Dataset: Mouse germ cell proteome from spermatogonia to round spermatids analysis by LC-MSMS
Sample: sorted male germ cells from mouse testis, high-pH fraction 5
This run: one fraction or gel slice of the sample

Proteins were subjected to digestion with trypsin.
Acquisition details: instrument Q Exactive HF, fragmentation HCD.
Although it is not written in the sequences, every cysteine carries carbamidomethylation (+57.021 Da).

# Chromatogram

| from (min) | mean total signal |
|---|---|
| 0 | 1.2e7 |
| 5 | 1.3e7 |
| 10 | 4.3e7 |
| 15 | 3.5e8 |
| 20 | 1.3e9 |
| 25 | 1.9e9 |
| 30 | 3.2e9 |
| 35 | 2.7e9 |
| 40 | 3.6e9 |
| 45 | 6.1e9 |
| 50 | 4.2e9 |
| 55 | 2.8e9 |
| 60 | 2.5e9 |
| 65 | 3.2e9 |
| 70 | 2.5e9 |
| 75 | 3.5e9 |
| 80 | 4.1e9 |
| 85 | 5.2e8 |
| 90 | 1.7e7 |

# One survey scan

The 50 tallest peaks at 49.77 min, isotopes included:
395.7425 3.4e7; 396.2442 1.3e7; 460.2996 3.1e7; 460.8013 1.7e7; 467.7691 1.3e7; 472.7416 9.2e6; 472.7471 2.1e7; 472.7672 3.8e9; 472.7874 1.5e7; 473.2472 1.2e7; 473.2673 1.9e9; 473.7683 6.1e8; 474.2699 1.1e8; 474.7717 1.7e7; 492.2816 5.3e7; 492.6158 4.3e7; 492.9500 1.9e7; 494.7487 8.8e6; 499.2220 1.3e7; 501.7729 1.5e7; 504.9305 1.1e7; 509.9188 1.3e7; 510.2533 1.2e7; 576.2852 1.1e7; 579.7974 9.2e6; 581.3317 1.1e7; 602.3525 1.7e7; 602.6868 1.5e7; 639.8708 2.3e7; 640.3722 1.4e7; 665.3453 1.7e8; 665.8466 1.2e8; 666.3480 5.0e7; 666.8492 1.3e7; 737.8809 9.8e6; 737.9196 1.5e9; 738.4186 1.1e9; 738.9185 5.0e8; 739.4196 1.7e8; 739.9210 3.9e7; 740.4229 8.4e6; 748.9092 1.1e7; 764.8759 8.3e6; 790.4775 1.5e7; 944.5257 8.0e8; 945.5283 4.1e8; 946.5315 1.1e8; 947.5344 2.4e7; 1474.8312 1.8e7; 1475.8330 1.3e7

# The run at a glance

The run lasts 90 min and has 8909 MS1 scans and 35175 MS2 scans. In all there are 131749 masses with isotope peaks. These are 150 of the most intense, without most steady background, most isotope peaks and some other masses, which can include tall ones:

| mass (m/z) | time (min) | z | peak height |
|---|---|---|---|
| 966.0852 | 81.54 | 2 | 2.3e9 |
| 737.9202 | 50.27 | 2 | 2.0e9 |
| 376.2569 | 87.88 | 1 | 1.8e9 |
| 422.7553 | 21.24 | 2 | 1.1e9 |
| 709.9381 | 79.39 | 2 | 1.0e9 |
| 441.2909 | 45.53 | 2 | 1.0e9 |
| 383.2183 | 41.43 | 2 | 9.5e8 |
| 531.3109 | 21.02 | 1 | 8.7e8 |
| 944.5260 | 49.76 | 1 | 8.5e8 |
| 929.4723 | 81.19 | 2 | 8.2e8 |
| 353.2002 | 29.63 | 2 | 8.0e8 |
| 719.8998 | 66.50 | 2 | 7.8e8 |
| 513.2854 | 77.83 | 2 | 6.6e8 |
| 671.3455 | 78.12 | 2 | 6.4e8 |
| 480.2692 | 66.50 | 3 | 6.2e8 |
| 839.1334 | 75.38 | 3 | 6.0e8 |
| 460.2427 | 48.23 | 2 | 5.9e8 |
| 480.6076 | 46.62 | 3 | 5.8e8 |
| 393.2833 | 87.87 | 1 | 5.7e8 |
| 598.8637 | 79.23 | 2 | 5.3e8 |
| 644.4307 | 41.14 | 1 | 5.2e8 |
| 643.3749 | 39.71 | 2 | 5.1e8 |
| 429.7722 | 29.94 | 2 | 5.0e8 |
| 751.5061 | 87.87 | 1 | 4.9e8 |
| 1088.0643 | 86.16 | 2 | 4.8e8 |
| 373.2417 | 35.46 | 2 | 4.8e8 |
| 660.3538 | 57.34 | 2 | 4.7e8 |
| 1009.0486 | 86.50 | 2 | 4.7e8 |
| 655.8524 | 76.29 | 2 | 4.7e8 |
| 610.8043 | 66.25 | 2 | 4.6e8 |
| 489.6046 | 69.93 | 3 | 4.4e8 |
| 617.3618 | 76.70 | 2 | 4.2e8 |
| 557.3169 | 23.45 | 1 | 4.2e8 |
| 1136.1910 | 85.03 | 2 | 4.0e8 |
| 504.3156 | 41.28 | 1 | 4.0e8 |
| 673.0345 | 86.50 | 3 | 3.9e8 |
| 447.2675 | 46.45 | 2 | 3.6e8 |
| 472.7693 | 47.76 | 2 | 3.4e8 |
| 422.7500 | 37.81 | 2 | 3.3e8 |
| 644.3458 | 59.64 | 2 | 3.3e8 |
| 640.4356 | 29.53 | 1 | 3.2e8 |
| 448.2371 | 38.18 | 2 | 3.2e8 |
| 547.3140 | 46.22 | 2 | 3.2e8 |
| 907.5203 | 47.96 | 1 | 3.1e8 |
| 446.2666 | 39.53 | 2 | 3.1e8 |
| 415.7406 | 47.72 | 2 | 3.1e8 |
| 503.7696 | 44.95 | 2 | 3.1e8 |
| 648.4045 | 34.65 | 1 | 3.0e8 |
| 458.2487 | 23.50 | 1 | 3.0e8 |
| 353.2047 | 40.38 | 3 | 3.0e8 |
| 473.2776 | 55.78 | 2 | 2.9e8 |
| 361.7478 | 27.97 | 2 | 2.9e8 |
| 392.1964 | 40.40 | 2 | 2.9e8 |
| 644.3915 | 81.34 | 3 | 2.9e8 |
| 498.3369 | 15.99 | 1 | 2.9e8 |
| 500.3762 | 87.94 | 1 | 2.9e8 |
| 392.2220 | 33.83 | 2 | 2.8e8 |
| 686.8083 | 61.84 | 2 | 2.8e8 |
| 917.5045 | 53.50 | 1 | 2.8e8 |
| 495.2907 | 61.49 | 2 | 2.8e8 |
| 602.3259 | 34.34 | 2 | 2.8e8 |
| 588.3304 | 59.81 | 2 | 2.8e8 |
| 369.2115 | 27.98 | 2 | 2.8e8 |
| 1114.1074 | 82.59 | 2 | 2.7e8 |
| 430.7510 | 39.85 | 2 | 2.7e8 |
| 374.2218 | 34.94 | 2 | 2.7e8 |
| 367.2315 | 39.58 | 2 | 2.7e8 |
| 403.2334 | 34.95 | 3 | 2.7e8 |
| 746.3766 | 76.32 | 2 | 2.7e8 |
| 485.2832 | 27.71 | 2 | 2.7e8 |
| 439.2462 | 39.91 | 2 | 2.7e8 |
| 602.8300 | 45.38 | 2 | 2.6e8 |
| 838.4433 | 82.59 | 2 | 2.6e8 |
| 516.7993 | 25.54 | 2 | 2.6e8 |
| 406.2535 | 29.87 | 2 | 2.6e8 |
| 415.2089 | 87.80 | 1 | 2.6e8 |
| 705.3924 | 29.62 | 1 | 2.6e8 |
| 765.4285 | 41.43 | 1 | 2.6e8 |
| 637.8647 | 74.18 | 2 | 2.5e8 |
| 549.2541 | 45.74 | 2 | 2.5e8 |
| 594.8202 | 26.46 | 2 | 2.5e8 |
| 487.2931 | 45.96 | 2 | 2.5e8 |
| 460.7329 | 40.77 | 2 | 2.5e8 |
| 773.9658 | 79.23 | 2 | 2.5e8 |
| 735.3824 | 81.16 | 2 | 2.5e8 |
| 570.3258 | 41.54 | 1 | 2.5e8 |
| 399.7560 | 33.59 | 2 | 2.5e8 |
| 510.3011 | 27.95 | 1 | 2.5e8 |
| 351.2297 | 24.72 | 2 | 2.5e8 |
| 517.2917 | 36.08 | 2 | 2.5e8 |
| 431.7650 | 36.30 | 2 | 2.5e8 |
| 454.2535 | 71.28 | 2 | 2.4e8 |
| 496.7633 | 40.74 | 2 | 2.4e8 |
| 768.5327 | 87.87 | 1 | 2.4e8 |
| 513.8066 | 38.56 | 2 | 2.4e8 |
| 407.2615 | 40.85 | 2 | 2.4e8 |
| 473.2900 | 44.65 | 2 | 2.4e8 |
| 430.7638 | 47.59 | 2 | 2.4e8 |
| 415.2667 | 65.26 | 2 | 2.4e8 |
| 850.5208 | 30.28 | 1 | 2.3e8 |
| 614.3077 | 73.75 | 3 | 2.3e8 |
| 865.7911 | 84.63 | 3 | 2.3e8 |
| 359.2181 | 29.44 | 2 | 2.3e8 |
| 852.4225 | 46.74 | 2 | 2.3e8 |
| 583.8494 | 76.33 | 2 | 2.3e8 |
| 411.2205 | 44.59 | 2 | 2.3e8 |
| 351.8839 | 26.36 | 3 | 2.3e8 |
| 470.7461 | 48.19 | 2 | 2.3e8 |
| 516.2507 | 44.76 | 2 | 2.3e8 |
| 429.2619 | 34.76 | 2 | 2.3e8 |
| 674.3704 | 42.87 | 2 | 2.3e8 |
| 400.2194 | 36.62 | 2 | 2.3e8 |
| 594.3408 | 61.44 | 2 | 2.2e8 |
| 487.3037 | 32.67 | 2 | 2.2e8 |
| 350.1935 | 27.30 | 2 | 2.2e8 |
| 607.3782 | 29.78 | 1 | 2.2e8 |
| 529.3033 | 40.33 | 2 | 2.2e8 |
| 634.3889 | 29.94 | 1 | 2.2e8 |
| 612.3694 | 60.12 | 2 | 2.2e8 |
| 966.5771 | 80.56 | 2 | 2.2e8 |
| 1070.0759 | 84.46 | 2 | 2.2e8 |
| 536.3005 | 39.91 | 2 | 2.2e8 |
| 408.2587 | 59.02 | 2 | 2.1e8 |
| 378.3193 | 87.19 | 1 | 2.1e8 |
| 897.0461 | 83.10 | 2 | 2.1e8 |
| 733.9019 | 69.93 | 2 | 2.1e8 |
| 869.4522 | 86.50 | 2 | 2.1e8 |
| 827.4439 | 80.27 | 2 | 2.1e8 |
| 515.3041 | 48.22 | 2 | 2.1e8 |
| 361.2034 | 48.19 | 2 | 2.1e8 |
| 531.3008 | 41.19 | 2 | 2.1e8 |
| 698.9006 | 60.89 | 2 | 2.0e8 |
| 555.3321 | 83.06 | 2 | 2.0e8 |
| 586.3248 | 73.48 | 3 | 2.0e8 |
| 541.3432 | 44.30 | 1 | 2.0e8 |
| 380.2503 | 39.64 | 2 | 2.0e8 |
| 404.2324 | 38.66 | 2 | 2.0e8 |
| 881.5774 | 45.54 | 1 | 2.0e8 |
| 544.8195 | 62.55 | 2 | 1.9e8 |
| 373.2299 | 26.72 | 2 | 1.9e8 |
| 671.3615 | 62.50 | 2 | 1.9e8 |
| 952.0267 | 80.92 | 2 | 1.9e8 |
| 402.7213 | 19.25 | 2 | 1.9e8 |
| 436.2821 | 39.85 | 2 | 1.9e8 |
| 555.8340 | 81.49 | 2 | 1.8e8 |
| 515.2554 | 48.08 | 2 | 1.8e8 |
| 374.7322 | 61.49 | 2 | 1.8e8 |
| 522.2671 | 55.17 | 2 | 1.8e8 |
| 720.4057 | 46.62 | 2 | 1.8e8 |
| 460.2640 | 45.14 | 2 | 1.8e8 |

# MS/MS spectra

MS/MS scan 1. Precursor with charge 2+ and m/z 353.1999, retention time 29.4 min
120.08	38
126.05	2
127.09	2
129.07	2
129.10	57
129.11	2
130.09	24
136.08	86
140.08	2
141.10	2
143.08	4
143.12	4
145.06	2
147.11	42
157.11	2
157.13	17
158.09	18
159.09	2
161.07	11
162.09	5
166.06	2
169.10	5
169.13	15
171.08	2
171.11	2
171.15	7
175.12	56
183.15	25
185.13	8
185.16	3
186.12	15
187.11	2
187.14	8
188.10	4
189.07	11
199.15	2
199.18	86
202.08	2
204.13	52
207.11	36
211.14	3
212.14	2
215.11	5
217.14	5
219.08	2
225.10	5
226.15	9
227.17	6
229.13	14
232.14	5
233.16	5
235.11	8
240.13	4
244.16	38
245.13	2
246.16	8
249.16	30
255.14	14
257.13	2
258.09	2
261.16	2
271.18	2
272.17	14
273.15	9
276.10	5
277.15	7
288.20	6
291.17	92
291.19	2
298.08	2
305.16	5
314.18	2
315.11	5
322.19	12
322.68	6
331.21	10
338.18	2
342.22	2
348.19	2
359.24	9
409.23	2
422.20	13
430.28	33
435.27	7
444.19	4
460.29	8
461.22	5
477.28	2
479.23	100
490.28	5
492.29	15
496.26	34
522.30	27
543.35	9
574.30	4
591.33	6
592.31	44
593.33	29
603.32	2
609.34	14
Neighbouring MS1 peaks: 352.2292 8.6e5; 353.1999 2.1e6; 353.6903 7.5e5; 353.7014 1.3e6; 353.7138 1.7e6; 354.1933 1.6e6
Best match: LLGMSGK
Certainty: 0.99
From: Nucleophosmin (Npm1, Q61937)
Marked peaks: 479.23 (y5) | 291.17 (y3) | 199.18 (a2) | 129.10 (y1-H2O) | 204.13 (y2) | 592.31 (y6) | 147.11 (y1) | 130.09 (y1-NH3) | 186.12 (y2-H2O) | 422.20 (y4) | 273.15 (y3-H2O) | 227.17 (b2) | 461.22 (y5-H2O) | 276.10 (internal-GMS) | 574.30 (y6-H2O) | 258.09 (internal-GMS-H2O) | 187.11 (y2-NH3)

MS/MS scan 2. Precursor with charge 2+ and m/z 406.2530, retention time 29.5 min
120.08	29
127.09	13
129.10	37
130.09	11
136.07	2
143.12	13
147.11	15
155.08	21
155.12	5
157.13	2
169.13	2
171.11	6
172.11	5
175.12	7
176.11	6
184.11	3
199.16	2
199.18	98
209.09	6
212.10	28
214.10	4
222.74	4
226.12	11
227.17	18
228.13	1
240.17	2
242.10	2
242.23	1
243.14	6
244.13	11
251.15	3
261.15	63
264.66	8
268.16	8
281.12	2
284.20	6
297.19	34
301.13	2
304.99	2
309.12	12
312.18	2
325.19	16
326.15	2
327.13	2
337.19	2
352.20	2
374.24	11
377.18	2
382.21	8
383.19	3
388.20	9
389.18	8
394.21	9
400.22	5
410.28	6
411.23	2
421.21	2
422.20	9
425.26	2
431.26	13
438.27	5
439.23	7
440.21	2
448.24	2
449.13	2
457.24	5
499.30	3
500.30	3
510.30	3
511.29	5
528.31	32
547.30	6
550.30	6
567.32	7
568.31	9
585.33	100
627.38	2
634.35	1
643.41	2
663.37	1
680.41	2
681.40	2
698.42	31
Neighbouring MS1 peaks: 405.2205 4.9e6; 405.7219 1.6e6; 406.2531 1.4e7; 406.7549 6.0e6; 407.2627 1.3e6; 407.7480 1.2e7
Best match: ILGPGLNK
Certainty: 0.99
From: Large ribosomal subunit protein uL1 (Rpl10a, P53026)
Marked peaks: 585.33 (y6) | 199.18 (a2) | 261.15 (y2) | 129.10 (y1-H2O) | 528.31 (y5) | 698.42 (y7) | 212.10 (internal-GPG) | 155.08 (internal-GP) | 227.17 (b2) | 325.19 (internal-LGPG) | 147.11 (y1) | 431.26 (y4) | 143.12 (internal-LG-CO) | 127.09 (internal-GP-CO) | 130.09 (y1-NH3) | 244.13 (y2-NH3) | 374.24 (y3) | 568.31 (y6-NH3) | 268.16 (internal-LGP) | 264.66 (y5++) | 382.21 (internal-PGLN) | 243.14 (y2-H2O) | 284.20 (b3) | 410.28 (a5) | 171.11 (internal-LG) | 438.27 (b5) | 511.29 (y5-NH3) | 681.40 (y7-NH3) | 228.13 (internal-LN)

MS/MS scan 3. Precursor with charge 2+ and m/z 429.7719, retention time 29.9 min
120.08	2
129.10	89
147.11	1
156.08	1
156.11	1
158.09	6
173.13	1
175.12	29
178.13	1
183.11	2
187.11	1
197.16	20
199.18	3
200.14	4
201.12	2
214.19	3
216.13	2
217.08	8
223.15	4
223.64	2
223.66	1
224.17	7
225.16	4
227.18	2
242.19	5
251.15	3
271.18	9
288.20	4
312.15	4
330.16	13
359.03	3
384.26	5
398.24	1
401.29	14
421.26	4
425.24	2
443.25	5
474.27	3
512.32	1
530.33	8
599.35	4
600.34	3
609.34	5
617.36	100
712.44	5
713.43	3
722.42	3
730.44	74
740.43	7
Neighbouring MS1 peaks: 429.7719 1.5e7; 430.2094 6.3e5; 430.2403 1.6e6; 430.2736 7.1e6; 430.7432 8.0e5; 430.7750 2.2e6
Best match: KLSELLR
Certainty: 0.95
From: Heat shock protein HSP 90-alpha (Hsp90aa1, P07901) (or a close relative)
Marked peaks: 617.36 (y5) | 730.44 (y6) | 175.12 (y1) | 401.29 (y3) | 330.16 (internal-LSE) | 271.18 (y2-NH3) | 530.33 (y4) | 217.08 (internal-SE) | 224.17 (b2-H2O) | 158.09 (y1-NH3) | 384.26 (y3-NH3) | 712.44 (y6-H2O) | 242.19 (b2) | 443.25 (internal-LSEL) | 312.15 (internal-LSE-H2O) | 225.16 (b2-NH3) | 421.26 (prec-NH3++) | 288.20 (y2) | 599.35 (y5-H2O) | 214.19 (a2) | 199.18 (internal-LL-CO) | 600.34 (y5-NH3) | 201.12 (internal-LS) | 227.18 (internal-LL) | 183.11 (internal-LS-H2O) | 173.13 (internal-LS-CO)

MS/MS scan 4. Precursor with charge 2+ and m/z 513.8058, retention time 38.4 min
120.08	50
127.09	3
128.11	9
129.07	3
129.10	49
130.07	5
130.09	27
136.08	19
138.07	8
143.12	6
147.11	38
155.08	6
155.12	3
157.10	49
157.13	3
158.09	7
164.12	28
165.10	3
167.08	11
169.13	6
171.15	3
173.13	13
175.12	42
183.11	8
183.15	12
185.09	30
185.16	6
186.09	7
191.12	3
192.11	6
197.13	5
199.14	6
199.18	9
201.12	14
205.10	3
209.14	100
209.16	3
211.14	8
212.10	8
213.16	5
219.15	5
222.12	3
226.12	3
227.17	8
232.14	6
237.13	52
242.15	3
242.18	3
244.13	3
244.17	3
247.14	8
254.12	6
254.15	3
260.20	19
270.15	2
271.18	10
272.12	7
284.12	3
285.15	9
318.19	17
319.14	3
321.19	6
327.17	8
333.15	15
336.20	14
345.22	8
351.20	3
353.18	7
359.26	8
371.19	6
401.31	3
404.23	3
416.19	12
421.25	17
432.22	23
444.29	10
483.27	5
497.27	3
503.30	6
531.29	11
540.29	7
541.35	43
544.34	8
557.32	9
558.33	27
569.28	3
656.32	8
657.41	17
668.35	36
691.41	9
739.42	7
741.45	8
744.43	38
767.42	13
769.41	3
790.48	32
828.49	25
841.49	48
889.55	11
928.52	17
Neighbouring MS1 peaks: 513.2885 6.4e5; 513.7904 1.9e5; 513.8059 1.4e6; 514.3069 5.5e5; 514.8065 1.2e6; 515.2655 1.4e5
Best match: HVVFGQVIK
Certainty: 0.99
From: Peptidyl-prolyl cis-trans isomerase D (Ppid, Q9CR16)
Marked peaks: 209.14 (a2) | 237.13 (b2) | 120.08 (F immonium) | 129.10 (y1-H2O) | 147.11 (y1) | 668.35 (b6) | 790.48 (y7) | 130.09 (y1-NH3) | 432.22 (internal-VFGQ) | 260.20 (y2) | 318.19 (b3-H2O) | 333.15 (internal-FGQ) | 336.20 (b3) | 767.42 (b7) | 889.55 (y8) | 285.15 (internal-GQV) | 691.41 (y6) | 544.34 (y5) | 359.26 (y3) | 540.29 (b5) | 739.42 (a7) | 483.27 (b4) | 242.18 (y2-H2O) | 244.17 (y4++)

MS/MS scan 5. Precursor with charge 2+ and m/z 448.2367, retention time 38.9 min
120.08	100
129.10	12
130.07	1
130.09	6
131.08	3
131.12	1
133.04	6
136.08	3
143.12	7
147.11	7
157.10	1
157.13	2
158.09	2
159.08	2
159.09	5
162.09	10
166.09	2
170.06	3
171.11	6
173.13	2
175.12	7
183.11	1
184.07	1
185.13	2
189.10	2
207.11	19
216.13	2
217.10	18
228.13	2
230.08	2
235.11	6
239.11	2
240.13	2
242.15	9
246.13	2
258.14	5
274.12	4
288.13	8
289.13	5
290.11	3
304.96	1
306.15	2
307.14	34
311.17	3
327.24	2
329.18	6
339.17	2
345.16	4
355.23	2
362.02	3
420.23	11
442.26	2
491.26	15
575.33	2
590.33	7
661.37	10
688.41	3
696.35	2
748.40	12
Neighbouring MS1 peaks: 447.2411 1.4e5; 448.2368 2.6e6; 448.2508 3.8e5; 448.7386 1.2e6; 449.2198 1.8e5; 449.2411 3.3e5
Best match: FSAVALCK
Certainty: 0.99
From: Ubiquitin carboxyl-terminal hydrolase isozyme L1 (Uchl1, Q9R0P9)
Marked peaks: 120.08 (F immonium) | 307.14 (y2) | 207.11 (a2) | 217.10 (b2-H2O) | 491.26 (y4) | 748.40 (y7) | 129.10 (y1-H2O) | 420.23 (y3) | 661.37 (y6) | 242.15 (internal-AVA) | 288.13 (b3-H2O) | 590.33 (y5) | 147.11 (y1) | 143.12 (internal-AV-CO) | 329.18 (internal-SAVA) | 133.04 (C(cam) immonium) | 235.11 (b2) | 171.11 (internal-AV) | 130.09 (y1-NH3) | 289.13 (y2-H2O) | 258.14 (internal-SAV) | 345.16 (internal-ALC) | 274.12 (internal-LC) | 290.11 (y2-NH3) | 131.08 (internal-SA-CO) | 157.13 (internal-AL-CO) | 159.08 (internal-SA) | 185.13 (internal-AL) | 355.23 (internal-AVAL) | 240.13 (internal-SAV-H2O) | 306.15 (b3) | 246.13 (internal-LC-CO)

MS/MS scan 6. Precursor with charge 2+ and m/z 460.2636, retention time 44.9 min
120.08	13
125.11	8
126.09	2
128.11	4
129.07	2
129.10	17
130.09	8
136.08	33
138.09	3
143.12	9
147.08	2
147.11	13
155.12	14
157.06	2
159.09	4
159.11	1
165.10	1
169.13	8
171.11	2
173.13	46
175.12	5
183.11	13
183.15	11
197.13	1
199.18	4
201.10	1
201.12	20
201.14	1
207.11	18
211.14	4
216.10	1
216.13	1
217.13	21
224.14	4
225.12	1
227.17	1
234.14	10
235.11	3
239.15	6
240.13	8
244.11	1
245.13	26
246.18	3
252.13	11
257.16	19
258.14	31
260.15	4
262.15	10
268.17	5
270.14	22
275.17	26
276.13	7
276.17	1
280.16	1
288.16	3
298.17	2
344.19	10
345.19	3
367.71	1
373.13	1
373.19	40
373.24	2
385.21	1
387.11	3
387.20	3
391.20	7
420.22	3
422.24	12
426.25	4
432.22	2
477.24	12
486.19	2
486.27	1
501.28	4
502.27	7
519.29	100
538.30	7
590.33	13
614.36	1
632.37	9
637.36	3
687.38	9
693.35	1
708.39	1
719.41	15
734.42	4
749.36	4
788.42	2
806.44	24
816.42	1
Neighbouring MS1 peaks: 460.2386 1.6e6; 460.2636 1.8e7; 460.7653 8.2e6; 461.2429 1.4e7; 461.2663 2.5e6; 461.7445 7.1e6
Best match: LSSLPFQK
Certainty: 0.99
From: Nuclear transport factor 2 (Nutf2, P61971)
Marked peaks: 519.29 (y4) | 173.13 (a2) | 373.19 (internal-PFQ) | 258.14 (y2-NH3) | 245.13 (internal-PF) | 275.17 (y2) | 806.44 (y7) | 270.14 (b3-H2O) | 217.13 (internal-PF-CO) | 201.12 (b2) | 257.16 (y2-H2O) | 129.10 (y1-H2O) | 719.41 (y6) | 183.11 (b2-H2O) | 120.08 (F immonium) | 147.11 (y1) | 422.24 (y3) | 183.15 (internal-LP-CO) | 632.37 (y5) | 130.09 (y1-NH3) | 502.27 (y4-NH3) | 276.13 (internal-FQ) | 211.14 (internal-LP) | 501.28 (y4-H2O) | 260.15 (y4++) | 288.16 (b3) | 788.42 (y7-H2O) | 298.17 (internal-SLP) | 385.21 (internal-SSLP) | 280.16 (internal-SLP-H2O) | 486.27 (internal-LPFQ)

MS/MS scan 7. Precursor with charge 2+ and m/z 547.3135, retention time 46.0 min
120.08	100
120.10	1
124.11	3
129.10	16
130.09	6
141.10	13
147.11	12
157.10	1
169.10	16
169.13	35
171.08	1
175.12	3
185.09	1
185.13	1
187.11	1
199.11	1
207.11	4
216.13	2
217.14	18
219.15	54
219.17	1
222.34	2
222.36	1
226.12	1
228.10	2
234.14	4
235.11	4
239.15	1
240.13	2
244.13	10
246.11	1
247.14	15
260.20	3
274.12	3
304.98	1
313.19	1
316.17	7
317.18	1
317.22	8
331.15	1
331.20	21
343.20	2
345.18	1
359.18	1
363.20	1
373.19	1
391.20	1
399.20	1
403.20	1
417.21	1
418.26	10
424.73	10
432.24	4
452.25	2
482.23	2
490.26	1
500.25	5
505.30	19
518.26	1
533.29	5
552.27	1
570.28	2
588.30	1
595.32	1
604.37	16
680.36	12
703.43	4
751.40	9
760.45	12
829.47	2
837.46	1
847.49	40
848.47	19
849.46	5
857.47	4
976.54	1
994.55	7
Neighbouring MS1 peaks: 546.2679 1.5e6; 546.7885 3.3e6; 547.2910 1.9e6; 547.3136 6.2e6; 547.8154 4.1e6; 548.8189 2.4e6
Best match: VFSGVVSTGLK
Certainty: 0.99
From: Elongation factor 2 (Eef2, P58252)
Marked peaks: 120.08 (F immonium) | 219.15 (a2) | 847.49 (y9) | 505.30 (y5) | 129.10 (y1-H2O) | 604.37 (y6) | 169.10 (internal-VS-H2O) | 247.14 (b2) | 760.45 (y8) | 147.11 (y1) | 418.26 (y4) | 244.13 (internal-SGV) | 317.22 (y3) | 316.17 (b3-H2O) | 994.55 (y10) | 130.09 (y1-NH3) | 235.11 (internal-FS) | 207.11 (internal-FS-CO) | 703.43 (y7) | 260.20 (y2) | 829.47 (y9-H2O) | 343.20 (internal-SGVV) | 226.12 (internal-SGV-H2O) | 976.54 (y10-H2O) | 391.20 (b4) | 490.26 (b5) | 246.11 (internal-STG) | 373.19 (b4-H2O) | 157.10 (internal-GV) | 187.11 (internal-VS) | 363.20 (a4)

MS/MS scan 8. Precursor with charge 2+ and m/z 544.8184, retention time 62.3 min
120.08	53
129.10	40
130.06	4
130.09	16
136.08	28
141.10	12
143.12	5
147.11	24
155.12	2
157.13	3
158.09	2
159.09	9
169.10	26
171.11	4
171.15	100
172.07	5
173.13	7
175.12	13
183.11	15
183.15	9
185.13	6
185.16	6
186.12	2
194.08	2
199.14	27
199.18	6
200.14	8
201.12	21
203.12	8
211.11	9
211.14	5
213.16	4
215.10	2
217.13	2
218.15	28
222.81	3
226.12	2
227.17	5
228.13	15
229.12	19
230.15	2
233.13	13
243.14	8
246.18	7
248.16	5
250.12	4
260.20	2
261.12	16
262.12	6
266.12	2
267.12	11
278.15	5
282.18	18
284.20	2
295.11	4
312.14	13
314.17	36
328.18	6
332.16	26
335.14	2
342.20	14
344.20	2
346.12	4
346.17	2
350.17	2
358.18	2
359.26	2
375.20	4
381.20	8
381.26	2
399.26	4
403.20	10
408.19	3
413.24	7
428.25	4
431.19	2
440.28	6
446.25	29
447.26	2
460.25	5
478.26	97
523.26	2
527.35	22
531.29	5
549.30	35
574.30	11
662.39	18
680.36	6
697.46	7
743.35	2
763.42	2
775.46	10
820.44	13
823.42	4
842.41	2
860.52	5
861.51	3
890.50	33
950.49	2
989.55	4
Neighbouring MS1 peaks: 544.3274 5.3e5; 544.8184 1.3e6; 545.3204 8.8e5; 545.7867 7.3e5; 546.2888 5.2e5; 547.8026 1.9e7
Best match: VVDLLAPYAK
Certainty: 0.99
From: ATP synthase F(1) complex catalytic subunit beta, mitochondrial (Atp5f1b, P56480)
Marked peaks: 171.15 (a2) | 478.26 (y4) | 129.10 (y1-H2O) | 314.17 (b3) | 549.30 (y5) | 890.50 (y8) | 136.08 (Y immonium) | 218.15 (y2) | 199.14 (b2) | 169.10 (internal-AP) | 332.16 (internal-APY) | 147.11 (y1) | 201.12 (y2-NH3) | 229.12 (internal-DL) | 662.39 (y6) | 282.18 (internal-LAP) | 261.12 (internal-PY) | 130.09 (y1-NH3) | 342.20 (internal-DLL) | 233.13 (internal-PY-CO) | 141.10 (internal-AP-CO) | 403.20 (internal-APYA) | 775.46 (y7) | 200.14 (y2-H2O) | 413.24 (internal-DLLA) | 328.18 (internal-VDL) | 185.13 (internal-LA) | 199.18 (internal-LL-CO) | 227.17 (internal-LL) | 157.13 (internal-LA-CO) | 215.10 (internal-VD)

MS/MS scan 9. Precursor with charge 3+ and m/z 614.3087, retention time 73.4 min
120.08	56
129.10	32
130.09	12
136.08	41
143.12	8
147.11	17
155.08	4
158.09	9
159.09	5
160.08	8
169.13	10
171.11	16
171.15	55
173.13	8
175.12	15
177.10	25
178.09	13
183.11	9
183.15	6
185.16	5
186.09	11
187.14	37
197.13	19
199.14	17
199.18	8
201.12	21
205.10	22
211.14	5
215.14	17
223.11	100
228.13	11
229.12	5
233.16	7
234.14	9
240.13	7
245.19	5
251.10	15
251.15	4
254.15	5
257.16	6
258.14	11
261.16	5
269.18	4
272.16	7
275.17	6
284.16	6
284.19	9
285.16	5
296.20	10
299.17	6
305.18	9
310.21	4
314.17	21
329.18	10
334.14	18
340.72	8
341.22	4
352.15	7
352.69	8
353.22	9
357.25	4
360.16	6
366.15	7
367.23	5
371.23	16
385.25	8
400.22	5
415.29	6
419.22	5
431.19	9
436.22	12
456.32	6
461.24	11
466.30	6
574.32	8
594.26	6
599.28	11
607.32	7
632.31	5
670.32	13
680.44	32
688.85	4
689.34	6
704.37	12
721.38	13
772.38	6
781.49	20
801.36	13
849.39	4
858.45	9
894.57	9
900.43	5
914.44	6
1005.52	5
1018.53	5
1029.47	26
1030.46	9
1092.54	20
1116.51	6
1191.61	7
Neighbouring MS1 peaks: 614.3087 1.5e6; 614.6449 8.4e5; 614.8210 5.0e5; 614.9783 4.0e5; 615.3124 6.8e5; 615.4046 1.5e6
Best match: SYTLNAVSFHFLGEQK
Certainty: 0.99
From: DNA polymerase delta catalytic subunit (Pold1, P52431)
Marked peaks: 223.11 (a2) | 120.08 (F immonium) | 136.08 (Y immonium) | 129.10 (y1-H2O) | 1092.54 (y9) | 334.14 (b3-H2O) | 147.11 (y1) | 251.10 (b2) | 721.38 (y6) | 130.09 (y1-NH3) | 704.37 (y6-NH3) | 258.14 (y2-NH3) | 461.24 (y4) | 329.18 (internal-TLN) | 858.45 (y7) | 574.32 (y5) | 352.15 (b3) | 1191.61 (y10) | 257.16 (y2-H2O) | 299.17 (internal-LNA) | 275.17 (y2) | 285.16 (internal-NAV) | 400.22 (internal-TLNA) | 1005.52 (y8) | 688.85 (y12++)

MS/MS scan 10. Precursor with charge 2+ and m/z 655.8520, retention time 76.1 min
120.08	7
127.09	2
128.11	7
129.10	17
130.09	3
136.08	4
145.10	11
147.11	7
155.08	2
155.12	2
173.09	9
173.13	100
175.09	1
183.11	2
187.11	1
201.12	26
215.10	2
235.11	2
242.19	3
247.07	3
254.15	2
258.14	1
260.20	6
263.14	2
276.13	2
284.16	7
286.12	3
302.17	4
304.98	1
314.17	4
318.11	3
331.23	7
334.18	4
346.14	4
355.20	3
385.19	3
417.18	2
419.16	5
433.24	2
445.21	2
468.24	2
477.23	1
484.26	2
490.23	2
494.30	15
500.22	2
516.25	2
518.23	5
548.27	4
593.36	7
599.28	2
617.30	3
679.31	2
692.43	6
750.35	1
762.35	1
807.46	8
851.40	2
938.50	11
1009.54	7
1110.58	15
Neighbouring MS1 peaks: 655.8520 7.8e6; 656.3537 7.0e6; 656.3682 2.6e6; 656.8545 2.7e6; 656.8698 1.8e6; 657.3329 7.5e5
Best match: TVTAMDVVYALK
Certainty: 0.99
From: Histone H4 (H4c1, P62806)
Marked peaks: 173.13 (a2) | 201.12 (b2) | 129.10 (y1-H2O) | 1110.58 (y10) | 494.30 (y4) | 145.10 (internal-TA-CO) | 938.50 (y8) | 173.09 (internal-TA) | 807.46 (y7) | 331.23 (y3) | 593.36 (y5) | 147.11 (y1) | 284.16 (b3-H2O) | 1009.54 (y9) | 260.20 (y2) | 692.43 (y6) | 419.16 (internal-TAMD) | 302.17 (b3) | 136.08 (Y immonium) | 334.18 (internal-VYA) | 346.14 (internal-MDV) | 314.17 (internal-DVV) | 355.20 (b4-H2O) | 130.09 (y1-NH3) | 242.19 (y2-H2O) | 318.11 (internal-AMD) | 247.07 (internal-MD) | 235.11 (internal-YA) | 183.11 (b2-H2O) | 263.14 (internal-VY) | 417.18 (internal-AMDV) | 445.21 (internal-MDVV) | 155.08 (internal-TA-H2O) | 433.24 (internal-VVYA) | 215.10 (internal-DV) | 477.23 (internal-DVVY) | 187.11 (internal-DV-CO)

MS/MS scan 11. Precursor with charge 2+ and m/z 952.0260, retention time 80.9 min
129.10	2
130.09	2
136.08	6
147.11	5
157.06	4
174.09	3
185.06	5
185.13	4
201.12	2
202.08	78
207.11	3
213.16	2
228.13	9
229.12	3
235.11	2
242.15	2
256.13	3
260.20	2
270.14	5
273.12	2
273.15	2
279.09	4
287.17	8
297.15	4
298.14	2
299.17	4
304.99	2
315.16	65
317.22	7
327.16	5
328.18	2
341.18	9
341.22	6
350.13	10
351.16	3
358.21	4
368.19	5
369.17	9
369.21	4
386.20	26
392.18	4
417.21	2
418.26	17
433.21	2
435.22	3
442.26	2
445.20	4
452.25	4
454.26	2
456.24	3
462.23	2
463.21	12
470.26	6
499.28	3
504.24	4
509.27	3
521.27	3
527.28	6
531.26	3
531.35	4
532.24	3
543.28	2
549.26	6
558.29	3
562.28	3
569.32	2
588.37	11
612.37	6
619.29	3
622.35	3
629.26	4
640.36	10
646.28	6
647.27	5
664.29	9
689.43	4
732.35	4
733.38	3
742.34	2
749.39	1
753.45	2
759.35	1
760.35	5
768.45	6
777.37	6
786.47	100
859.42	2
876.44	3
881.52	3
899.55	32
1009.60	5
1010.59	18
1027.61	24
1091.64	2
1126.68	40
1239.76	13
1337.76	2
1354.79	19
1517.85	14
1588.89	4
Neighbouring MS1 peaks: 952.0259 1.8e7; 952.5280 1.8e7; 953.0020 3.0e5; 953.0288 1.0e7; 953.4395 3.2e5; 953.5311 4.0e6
Best match: SNLAYDIVQLPTGLTGIK
Certainty: 0.99
From: Heat shock 70 kDa protein 4 (Hspa4, Q61316)
Marked peaks: 786.47 (y8) | 202.08 (b2) | 315.16 (b3) | 1126.68 (y11) | 899.55 (y9) | 386.20 (b4) | 1027.61 (y10) | 1354.79 (y13) | 1010.59 (y10-NH3) | 418.26 (y4) | 1517.85 (y14) | 1239.76 (y12) | 463.21 (internal-LAYD) | 588.37 (y6) | 350.13 (internal-AYD) | 664.29 (b6) | 228.13 (internal-NL) | 287.17 (a3) | 317.22 (y3) | 777.37 (b7) | 136.08 (Y immonium) | 768.45 (y8-H2O) | 341.22 (internal-IVQ) | 646.28 (b6-H2O) | 549.26 (b5) | 470.26 (internal-PTGLT) | 527.28 (internal-PTGLTG) | 368.19 (b4-H2O) | 647.27 (b6-NH3) | 147.11 (y1) | 1009.60 (y10-H2O) | 185.06 (b2-NH3) | 760.35 (b7-NH3) | 299.17 (internal-NLA) | 531.35 (y5) | 1588.89 (y15) | 279.09 (internal-YD) | 297.15 (b3-H2O) | 392.18 (internal-YDI) | 369.21 (internal-LPTG) | 185.13 (internal-LA) | 358.21 (a4) | 256.13 (internal-PTG) | 532.24 (b5-NH3) | 174.09 (a2) | 456.24 (internal-DIVQ) | 229.12 (internal-DI) | 521.27 (a5) | 876.44 (b8) | 207.11 (internal-AY-CO) | 531.26 (b5-H2O) | 298.14 (b3-NH3) | 328.18 (internal-DIV) | 130.09 (y1-NH3) | 235.11 (internal-AY) | 213.16 (internal-IV) | 242.15 (internal-QL) | 260.20 (y2) | 129.10 (y1-H2O) | 859.42 (b8-NH3) | 201.12 (internal-DI-CO) | 462.23 (internal-NLAY) | 1337.76 (y13-NH3)

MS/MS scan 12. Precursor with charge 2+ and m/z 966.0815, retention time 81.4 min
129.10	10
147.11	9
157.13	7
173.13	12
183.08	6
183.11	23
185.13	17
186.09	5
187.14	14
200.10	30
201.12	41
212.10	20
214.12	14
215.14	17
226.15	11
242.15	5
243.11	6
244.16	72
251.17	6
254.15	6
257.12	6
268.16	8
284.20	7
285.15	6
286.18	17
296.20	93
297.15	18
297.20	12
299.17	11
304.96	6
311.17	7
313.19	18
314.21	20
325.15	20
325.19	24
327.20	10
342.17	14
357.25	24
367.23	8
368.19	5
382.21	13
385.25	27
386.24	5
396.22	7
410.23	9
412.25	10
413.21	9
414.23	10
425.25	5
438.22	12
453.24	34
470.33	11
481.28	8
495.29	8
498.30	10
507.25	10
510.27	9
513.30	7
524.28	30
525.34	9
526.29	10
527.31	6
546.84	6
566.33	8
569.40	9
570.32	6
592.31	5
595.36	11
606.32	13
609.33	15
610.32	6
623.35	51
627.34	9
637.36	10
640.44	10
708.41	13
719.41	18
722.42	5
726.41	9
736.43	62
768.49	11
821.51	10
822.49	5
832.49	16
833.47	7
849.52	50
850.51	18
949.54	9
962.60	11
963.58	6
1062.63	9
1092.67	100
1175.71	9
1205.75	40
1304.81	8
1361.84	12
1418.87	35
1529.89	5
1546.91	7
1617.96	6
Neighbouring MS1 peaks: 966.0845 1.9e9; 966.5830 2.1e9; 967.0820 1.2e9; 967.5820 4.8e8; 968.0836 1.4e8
Best match: VTIAQGGVLPNIQAVLLPK
Certainty: 0.99
From: Histone H2AX (H2ax, P27661) (or a close relative)
Marked peaks: 1092.67 (y10) | 296.20 (b3-H2O) | 244.16 (y2) | 623.35 (internal-PNIQAV) | 201.12 (b2) | 1205.75 (y11) | 1418.87 (y14) | 453.24 (internal-PNIQ) | 200.10 (internal-AQ) | 524.28 (internal-PNIQA) | 385.25 (b4) | 325.19 (internal-LPN) | 357.25 (y3) | 183.11 (b2-H2O) | 212.10 (internal-PN) | 313.19 (internal-IAQ) | 185.13 (internal-IA) | 215.14 (internal-TI) | 286.18 (internal-TIA) | 609.33 (b7-H2O) | 342.17 (internal-QGGV) | 187.14 (internal-TI-CO) | 214.12 (internal-GGV) | 173.13 (a2) | 1361.84 (y13) | 470.33 (y4) | 226.15 (y2-H2O) | 768.49 (y7) | 299.17 (internal-QAV) | 327.20 (internal-GGVL) | 414.23 (internal-TIAQ) | 129.10 (y1-H2O) | 412.25 (internal-IQAV) | 640.44 (y6) | 569.40 (y5) | 627.34 (b7) | 147.11 (y1) | 726.41 (b8) | 495.29 (b5-H2O) | 367.23 (b4-H2O) | 1304.81 (y12) | 268.16 (internal-TIA-H2O) | 513.30 (b5) | 284.20 (internal-AVL) | 157.13 (internal-IA-CO) | 243.11 (internal-QGG) | 1617.96 (y16) | 546.84 (y10++) | 257.12 (internal-AQG) | 570.32 (b6) | 610.32 (b7-NH3) | 1529.89 (y15-NH3) | 186.09 (internal-QG) | 242.15 (internal-IQ)

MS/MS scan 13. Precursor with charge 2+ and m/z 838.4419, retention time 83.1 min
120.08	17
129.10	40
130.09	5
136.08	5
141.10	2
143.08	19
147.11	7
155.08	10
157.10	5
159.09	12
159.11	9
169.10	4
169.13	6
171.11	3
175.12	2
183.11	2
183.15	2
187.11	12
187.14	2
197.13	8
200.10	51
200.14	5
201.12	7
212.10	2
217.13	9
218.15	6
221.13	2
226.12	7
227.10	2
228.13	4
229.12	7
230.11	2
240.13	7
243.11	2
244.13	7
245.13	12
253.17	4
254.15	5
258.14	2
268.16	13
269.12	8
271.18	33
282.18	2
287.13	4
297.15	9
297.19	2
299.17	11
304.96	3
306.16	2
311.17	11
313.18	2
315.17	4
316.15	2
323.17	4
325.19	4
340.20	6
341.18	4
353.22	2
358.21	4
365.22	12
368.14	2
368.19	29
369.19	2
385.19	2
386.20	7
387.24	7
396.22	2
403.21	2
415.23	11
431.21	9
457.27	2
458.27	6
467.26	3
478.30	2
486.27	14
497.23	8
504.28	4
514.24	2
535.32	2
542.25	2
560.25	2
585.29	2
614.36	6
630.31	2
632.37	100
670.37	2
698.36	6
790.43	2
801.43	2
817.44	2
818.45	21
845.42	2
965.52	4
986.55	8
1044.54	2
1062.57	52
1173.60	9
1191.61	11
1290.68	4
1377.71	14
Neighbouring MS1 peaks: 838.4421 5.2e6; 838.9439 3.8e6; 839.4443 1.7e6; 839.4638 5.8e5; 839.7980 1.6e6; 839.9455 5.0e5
Best match: AAGVSVEPFWPGLFAK
Certainty: 0.99
From: Large ribosomal subunit protein P1 (Rplp1, P47955)
Marked peaks: 632.37 (y6) | 1062.57 (y9) | 200.10 (b3) | 129.10 (y1-H2O) | 271.18 (a4) | 368.19 (b5-H2O) | 818.45 (y7) | 143.08 (b2) | 120.08 (F immonium) | 1377.71 (y12) | 486.27 (internal-PGLFA) | 268.16 (internal-PGL) | 365.22 (y3) | 159.09 (W immonium) | 187.11 (internal-VS) | 245.13 (internal-PF) | 415.23 (internal-PGLF) | 1191.61 (y10) | 299.17 (b4) | 155.08 (internal-PG) | 431.21 (internal-PFW) | 1173.60 (y10-H2O) | 159.11 (internal-VS-CO) | 217.13 (internal-PF-CO) | 229.12 (internal-VE) | 226.12 (internal-GVS-H2O) | 201.12 (y2-NH3) | 147.11 (y1) | 244.13 (internal-GVS) | 386.20 (b5) | 698.36 (internal-PFWPGL) | 218.15 (y2) | 200.14 (y2-H2O) | 157.10 (internal-GV) | 130.09 (y1-NH3) | 1290.68 (y11) | 315.17 (internal-AGVS) | 358.21 (a5) | 965.52 (y8) | 169.10 (internal-VS-H2O) | 228.13 (internal-AGV) | 467.26 (b6-H2O) | 171.11 (internal-GL) | 227.10 (internal-EP) | 316.15 (internal-SVE) | 535.32 (y5) | 478.30 (y4) | 801.43 (y7-NH3)

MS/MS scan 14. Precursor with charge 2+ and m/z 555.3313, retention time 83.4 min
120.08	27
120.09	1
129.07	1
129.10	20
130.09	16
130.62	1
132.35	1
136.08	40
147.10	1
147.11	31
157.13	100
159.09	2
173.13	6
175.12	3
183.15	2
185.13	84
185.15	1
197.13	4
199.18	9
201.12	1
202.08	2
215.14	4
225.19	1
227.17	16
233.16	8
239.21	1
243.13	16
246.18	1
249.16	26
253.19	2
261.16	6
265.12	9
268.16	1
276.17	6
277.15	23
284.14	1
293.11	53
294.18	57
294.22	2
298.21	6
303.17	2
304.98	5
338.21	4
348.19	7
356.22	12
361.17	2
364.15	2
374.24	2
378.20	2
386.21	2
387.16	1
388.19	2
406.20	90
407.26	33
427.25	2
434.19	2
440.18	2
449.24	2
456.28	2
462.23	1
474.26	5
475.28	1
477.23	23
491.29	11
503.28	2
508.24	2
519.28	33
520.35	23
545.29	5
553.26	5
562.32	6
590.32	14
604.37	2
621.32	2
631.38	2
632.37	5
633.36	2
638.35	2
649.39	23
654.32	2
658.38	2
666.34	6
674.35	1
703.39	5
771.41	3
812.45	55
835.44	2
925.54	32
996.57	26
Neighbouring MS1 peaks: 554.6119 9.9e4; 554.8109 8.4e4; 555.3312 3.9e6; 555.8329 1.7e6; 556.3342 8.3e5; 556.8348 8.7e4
Best match: IAIYELLFK
Certainty: 0.99
From: Small ribosomal subunit protein eS10 (Gm49804, A0A3B2W864)
Marked peaks: 157.13 (a2) | 406.20 (internal-IYE) | 185.13 (b2) | 294.18 (y2) | 812.45 (y6) | 293.11 (internal-YE) | 136.08 (Y immonium) | 519.28 (internal-IYEL) | 407.26 (y3) | 925.54 (y7) | 147.11 (y1) | 120.08 (F immonium) | 996.57 (y8) | 477.23 (internal-AIYE) | 277.15 (y2-NH3) | 520.35 (y4) | 649.39 (y5) | 129.10 (y1-H2O) | 227.17 (internal-LL) | 130.09 (y1-NH3) | 243.13 (internal-EL) | 590.32 (b5) | 356.22 (internal-ELL) | 265.12 (internal-YE-CO) | 199.18 (internal-LL-CO) | 233.16 (internal-LF-CO) | 348.19 (internal-AIY) | 261.16 (internal-LF) | 276.17 (y2-H2O) | 298.21 (b3) | 562.32 (a5) | 703.39 (b6) | 632.37 (y5-NH3) | 338.21 (internal-ELL-H2O) | 215.14 (internal-EL-CO) | 631.38 (y5-H2O) | 374.24 (internal-LLF) | 388.19 (internal-IYE-H2O)

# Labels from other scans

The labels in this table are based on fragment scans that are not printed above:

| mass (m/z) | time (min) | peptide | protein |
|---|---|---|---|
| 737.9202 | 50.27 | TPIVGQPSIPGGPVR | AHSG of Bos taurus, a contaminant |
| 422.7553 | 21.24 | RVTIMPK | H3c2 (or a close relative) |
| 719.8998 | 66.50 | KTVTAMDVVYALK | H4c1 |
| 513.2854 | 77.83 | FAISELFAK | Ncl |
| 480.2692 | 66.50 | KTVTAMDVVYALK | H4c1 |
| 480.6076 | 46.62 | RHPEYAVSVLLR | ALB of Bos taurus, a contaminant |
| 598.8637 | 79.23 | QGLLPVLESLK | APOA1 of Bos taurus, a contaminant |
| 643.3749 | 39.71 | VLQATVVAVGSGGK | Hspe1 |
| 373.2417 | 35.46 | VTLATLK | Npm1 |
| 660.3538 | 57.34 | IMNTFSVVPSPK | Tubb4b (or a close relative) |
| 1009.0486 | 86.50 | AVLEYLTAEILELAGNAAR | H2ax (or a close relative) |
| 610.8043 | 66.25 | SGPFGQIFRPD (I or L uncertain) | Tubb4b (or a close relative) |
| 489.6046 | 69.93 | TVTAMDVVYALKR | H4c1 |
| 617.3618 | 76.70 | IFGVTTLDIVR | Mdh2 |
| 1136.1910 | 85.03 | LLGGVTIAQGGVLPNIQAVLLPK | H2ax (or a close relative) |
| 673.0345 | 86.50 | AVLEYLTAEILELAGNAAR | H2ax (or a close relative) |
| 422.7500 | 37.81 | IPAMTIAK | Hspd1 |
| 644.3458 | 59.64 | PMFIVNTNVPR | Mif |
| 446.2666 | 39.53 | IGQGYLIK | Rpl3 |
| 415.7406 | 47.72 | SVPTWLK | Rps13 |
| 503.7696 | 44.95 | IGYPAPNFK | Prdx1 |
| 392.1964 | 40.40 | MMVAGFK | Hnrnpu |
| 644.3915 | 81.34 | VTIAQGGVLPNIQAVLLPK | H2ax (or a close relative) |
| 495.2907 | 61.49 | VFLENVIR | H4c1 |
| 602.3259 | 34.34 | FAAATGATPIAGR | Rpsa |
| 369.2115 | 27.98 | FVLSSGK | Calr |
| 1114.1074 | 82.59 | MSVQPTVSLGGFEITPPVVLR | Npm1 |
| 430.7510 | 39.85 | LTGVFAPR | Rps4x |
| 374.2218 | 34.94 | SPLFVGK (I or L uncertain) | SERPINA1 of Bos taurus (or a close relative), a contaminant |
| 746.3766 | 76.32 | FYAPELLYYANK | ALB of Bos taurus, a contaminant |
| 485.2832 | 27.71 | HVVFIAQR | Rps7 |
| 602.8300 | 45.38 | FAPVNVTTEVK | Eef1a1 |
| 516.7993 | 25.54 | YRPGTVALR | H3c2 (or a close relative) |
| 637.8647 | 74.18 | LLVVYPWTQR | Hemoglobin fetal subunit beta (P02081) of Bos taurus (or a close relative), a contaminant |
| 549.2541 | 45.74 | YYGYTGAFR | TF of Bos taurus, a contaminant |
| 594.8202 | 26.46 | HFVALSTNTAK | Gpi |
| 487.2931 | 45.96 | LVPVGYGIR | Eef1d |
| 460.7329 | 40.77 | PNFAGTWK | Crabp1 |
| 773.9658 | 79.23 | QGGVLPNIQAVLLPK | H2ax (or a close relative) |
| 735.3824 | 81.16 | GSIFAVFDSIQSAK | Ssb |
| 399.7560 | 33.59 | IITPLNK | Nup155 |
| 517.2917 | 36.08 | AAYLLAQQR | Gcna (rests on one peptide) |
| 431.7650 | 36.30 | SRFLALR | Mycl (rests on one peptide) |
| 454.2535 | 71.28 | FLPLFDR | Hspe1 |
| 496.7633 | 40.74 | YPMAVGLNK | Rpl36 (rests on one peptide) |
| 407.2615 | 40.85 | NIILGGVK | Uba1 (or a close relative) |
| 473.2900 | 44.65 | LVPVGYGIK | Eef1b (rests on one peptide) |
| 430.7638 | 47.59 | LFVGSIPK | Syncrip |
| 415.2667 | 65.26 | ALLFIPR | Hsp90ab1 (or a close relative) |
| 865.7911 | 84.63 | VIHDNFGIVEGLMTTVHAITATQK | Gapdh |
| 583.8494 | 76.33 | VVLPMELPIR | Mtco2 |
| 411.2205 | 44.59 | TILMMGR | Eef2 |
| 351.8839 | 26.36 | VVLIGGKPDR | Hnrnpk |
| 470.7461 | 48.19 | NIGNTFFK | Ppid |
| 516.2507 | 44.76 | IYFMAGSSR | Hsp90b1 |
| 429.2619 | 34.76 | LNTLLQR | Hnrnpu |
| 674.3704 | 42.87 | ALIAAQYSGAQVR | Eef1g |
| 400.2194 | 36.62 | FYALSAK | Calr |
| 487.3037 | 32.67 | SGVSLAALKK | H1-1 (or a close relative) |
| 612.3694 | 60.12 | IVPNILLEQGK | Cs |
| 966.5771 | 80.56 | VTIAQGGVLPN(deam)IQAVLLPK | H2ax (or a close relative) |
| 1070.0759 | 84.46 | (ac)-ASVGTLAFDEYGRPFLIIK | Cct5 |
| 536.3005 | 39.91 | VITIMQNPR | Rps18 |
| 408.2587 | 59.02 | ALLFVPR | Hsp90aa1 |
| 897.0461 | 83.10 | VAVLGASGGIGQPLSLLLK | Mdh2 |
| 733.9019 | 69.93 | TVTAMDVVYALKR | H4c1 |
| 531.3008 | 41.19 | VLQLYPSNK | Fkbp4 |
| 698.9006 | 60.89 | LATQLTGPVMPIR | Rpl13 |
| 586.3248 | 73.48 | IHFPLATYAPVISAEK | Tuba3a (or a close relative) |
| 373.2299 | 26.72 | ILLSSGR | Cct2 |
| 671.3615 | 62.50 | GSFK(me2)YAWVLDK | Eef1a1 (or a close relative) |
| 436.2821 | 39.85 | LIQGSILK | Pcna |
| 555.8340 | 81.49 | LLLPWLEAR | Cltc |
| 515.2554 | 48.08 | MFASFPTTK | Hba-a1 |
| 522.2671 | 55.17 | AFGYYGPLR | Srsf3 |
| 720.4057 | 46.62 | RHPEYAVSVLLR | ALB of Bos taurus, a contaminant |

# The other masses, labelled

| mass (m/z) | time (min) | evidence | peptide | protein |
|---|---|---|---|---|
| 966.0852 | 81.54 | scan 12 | VTIAQGGVLPNIQAVLLPK | H2ax (or a close relative) |
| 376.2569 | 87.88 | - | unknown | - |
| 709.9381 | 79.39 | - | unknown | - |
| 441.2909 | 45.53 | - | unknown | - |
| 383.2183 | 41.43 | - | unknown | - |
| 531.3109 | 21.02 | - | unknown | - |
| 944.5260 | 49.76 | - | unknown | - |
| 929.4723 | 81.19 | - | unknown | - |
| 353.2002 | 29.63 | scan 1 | LLGMSGK | Npm1 |
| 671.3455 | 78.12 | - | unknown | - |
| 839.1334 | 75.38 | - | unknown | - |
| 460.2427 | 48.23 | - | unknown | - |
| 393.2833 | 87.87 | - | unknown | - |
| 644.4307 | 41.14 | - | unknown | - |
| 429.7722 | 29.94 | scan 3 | KLSELLR | Hsp90aa1 (or a close relative) |
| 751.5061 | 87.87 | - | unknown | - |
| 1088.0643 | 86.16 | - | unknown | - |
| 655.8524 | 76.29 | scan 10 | TVTAMDVVYALK | H4c1 |
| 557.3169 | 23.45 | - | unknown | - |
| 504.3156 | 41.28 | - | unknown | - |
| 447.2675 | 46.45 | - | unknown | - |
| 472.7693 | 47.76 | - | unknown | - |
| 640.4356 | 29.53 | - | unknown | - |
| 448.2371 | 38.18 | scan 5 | FSAVALCK | Uchl1 |
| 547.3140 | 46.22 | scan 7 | VFSGVVSTGLK | Eef2 |
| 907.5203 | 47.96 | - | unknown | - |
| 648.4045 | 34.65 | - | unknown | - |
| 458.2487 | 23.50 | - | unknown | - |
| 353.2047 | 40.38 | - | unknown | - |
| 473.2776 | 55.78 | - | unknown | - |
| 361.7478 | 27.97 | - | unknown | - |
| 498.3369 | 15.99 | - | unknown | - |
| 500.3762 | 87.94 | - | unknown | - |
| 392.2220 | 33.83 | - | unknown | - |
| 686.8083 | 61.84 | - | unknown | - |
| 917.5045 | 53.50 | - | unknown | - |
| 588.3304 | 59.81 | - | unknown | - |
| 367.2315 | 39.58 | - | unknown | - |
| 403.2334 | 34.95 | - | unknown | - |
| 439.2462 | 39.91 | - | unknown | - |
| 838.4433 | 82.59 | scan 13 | AAGVSVEPFWPGLFAK | Rplp1 |
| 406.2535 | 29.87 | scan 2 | ILGPGLNK | Rpl10a |
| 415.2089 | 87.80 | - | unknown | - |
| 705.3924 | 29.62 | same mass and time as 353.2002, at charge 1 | LLGMSGK | Npm1 |
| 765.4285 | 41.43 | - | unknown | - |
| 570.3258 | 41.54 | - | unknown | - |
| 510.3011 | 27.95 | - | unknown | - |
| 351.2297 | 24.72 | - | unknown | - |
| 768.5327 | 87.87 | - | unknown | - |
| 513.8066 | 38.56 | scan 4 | HVVFGQVIK | Ppid |
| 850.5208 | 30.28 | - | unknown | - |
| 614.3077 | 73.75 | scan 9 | SYTLNAVSFHFLGEQK | Pold1 |
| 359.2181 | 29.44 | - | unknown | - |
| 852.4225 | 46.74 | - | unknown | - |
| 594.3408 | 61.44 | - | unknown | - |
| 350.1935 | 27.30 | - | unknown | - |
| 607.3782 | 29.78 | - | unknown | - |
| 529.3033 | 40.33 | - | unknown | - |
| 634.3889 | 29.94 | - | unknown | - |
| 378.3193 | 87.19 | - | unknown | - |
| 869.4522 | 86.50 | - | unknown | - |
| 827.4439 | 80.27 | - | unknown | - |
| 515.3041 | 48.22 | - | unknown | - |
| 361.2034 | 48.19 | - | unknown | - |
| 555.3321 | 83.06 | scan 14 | IAIYELLFK | Small ribosomal subunit protein eS10 (A0A3B2W864) |
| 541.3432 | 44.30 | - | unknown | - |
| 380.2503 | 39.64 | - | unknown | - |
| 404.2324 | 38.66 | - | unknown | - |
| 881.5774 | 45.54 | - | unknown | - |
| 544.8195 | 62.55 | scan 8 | VVDLLAPYAK | Atp5f1b |
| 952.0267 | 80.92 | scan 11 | SNLAYDIVQLPTGLTGIK | Hspa4 |
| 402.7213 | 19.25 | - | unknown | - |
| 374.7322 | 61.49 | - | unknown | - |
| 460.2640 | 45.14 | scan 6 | LSSLPFQK | Nutf2 |

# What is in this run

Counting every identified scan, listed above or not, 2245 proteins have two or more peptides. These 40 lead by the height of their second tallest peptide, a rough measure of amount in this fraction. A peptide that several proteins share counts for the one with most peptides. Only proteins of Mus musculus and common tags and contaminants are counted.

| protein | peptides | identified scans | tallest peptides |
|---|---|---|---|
| Histone H2AX (H2ax, P27661) (or a close relative) | 26 | 134 | 4.2e9 2.3e9 2.2e9 |
| Albumin (ALB, P02769, Bos taurus), a common contaminant | 29 | 61 | 2.0e9 5.8e8 2.7e8 |
| Nucleophosmin (Npm1, Q61937) | 8 | 14 | 8.0e8 4.8e8 2.7e8 |
| 14-3-3 protein epsilon (Ywhae, P62259) | 4 | 9 | 1.1e9 4.8e8 4.7e5 |
| Histone H4 (H4c1, P62806) | 19 | 62 | 7.8e8 4.7e8 4.4e8 |
| Tubulin beta-4B chain (Tubb4b, P68372) (or a close relative) | 32 | 62 | 4.7e8 4.6e8 4.2e8 |
| Nucleolin (Ncl, P09405) | 10 | 15 | 6.6e8 4.1e8 4.7e7 |
| Ubiquitin carboxyl-terminal hydrolase isozyme L1 (Uchl1, Q9R0P9) | 7 | 11 | 6.2e8 3.2e8 1.0e7 |
| 60 kDa heat shock protein, mitochondrial (Hspd1, P63038) | 15 | 25 | 3.3e8 2.8e8 1.7e8 |
| Nucleoside diphosphate kinase A (Nme1, P15532) | 11 | 25 | 3.4e8 2.8e8 1.0e8 |
| Elongation factor 1-alpha 1 (Eef1a1, P10126) | 21 | 55 | 1.1e9 2.6e8 1.9e8 |
| Histone H3.2 (H3c2, P84228) | 9 | 34 | 1.1e9 2.6e8 3.4e7 |
| 10 kDa heat shock protein, mitochondrial (Hspe1, Q64433) | 5 | 10 | 5.1e8 2.4e8 7.4e7 |
| Glyceraldehyde-3-phosphate dehydrogenase (Gapdh, P16858) | 24 | 43 | 7.5e8 2.3e8 7.0e7 |
| Elongation factor 2 (Eef2, P58252) | 21 | 34 | 3.2e8 2.3e8 1.8e8 |
| Heterogeneous nuclear ribonucleoprotein U (Hnrnpu, Q8VEK3) | 13 | 22 | 2.9e8 2.3e8 1.4e8 |
| Calreticulin (Calr, P14211) | 6 | 7 | 2.8e8 2.3e8 4.0e7 |
| Peptidyl-prolyl cis-trans isomerase D (Ppid, Q9CR16) | 4 | 5 | 2.4e8 2.3e8 2.2e7 |
| Heat shock protein HSP 90-alpha (Hsp90aa1, P07901) | 11 | 18 | 5.0e8 2.1e8 1.2e8 |
| Malate dehydrogenase, mitochondrial (Mdh2, P08249) | 11 | 18 | 4.2e8 2.1e8 1.5e8 |
| Small ribosomal subunit protein uS13 (Rps18, P62270) | 3 | 9 | 2.2e8 2.1e8 4.8e6 |
| ATP synthase F(1) complex catalytic subunit beta, mitochondrial (Atp5f1b, P56480) | 13 | 23 | 2.0e8 1.9e8 1.6e8 |
| Citrate synthase, mitochondrial (Cs, Q9CZU6) | 19 | 26 | 2.2e8 1.8e8 1.7e8 |
| Transitional endoplasmic reticulum ATPase (Vcp, Q01853) | 20 | 36 | 1.8e8 1.7e8 1.4e8 |
| Proliferating cell nuclear antigen (Pcna, P17918) | 5 | 11 | 1.9e8 1.7e8 1.6e8 |
| Peroxiredoxin-1 (Prdx1, P35700) | 8 | 19 | 3.1e8 1.6e8 9.3e7 |
| Endoplasmin (Hsp90b1, P08113) | 8 | 12 | 2.3e8 1.6e8 3.6e7 |
| Small ribosomal subunit protein uS2 (Rpsa, P14206) | 4 | 11 | 2.8e8 1.6e8 3.5e7 |
| Heat shock protein HSP 90-beta (Hsp90ab1, P11499) | 31 | 42 | 2.4e8 1.5e8 9.3e7 |
| T-complex protein 1 subunit beta (Cct2, P80314) | 20 | 36 | 1.9e8 1.5e8 1.0e8 |
| T-complex protein 1 subunit zeta (Cct6a, P80317) | 11 | 13 | 2.8e8 1.5e8 1.0e8 |
| Cytochrome c, somatic (Cycs, P62897) | 4 | 6 | 1.7e8 1.5e8 6.1e6 |
| Small ribosomal subunit protein eS4 (Rps4x, P62702) | 5 | 5 | 2.7e8 1.5e8 4.3e7 |
| Heterogeneous nuclear ribonucleoprotein K (Hnrnpk, P61979) | 15 | 36 | 2.3e8 1.4e8 9.5e7 |
| Glucose-6-phosphate isomerase (Gpi, P06745) | 14 | 24 | 2.5e8 1.4e8 3.6e7 |
| Hemoglobin subunit alpha (HBA, P01966, Bos taurus), a common contaminant | 12 | 18 | 1.8e8 1.4e8 2.6e7 |
| Matrin-3 (Matr3, Q8K310) | 9 | 16 | 1.7e8 1.4e8 5.6e7 |
| Hemoglobin fetal subunit beta (P02081, Bos taurus), a common contaminant | 7 | 10 | 2.5e8 1.4e8 1.3e7 |
| Large ribosomal subunit protein eL8 (Rpl7a, P12970) | 6 | 10 | 1.7e8 1.4e8 4.1e7 |
| Small ribosomal subunit protein uS17 (Rps11, P62281) | 5 | 7 | 2.0e8 1.4e8 3.0e7 |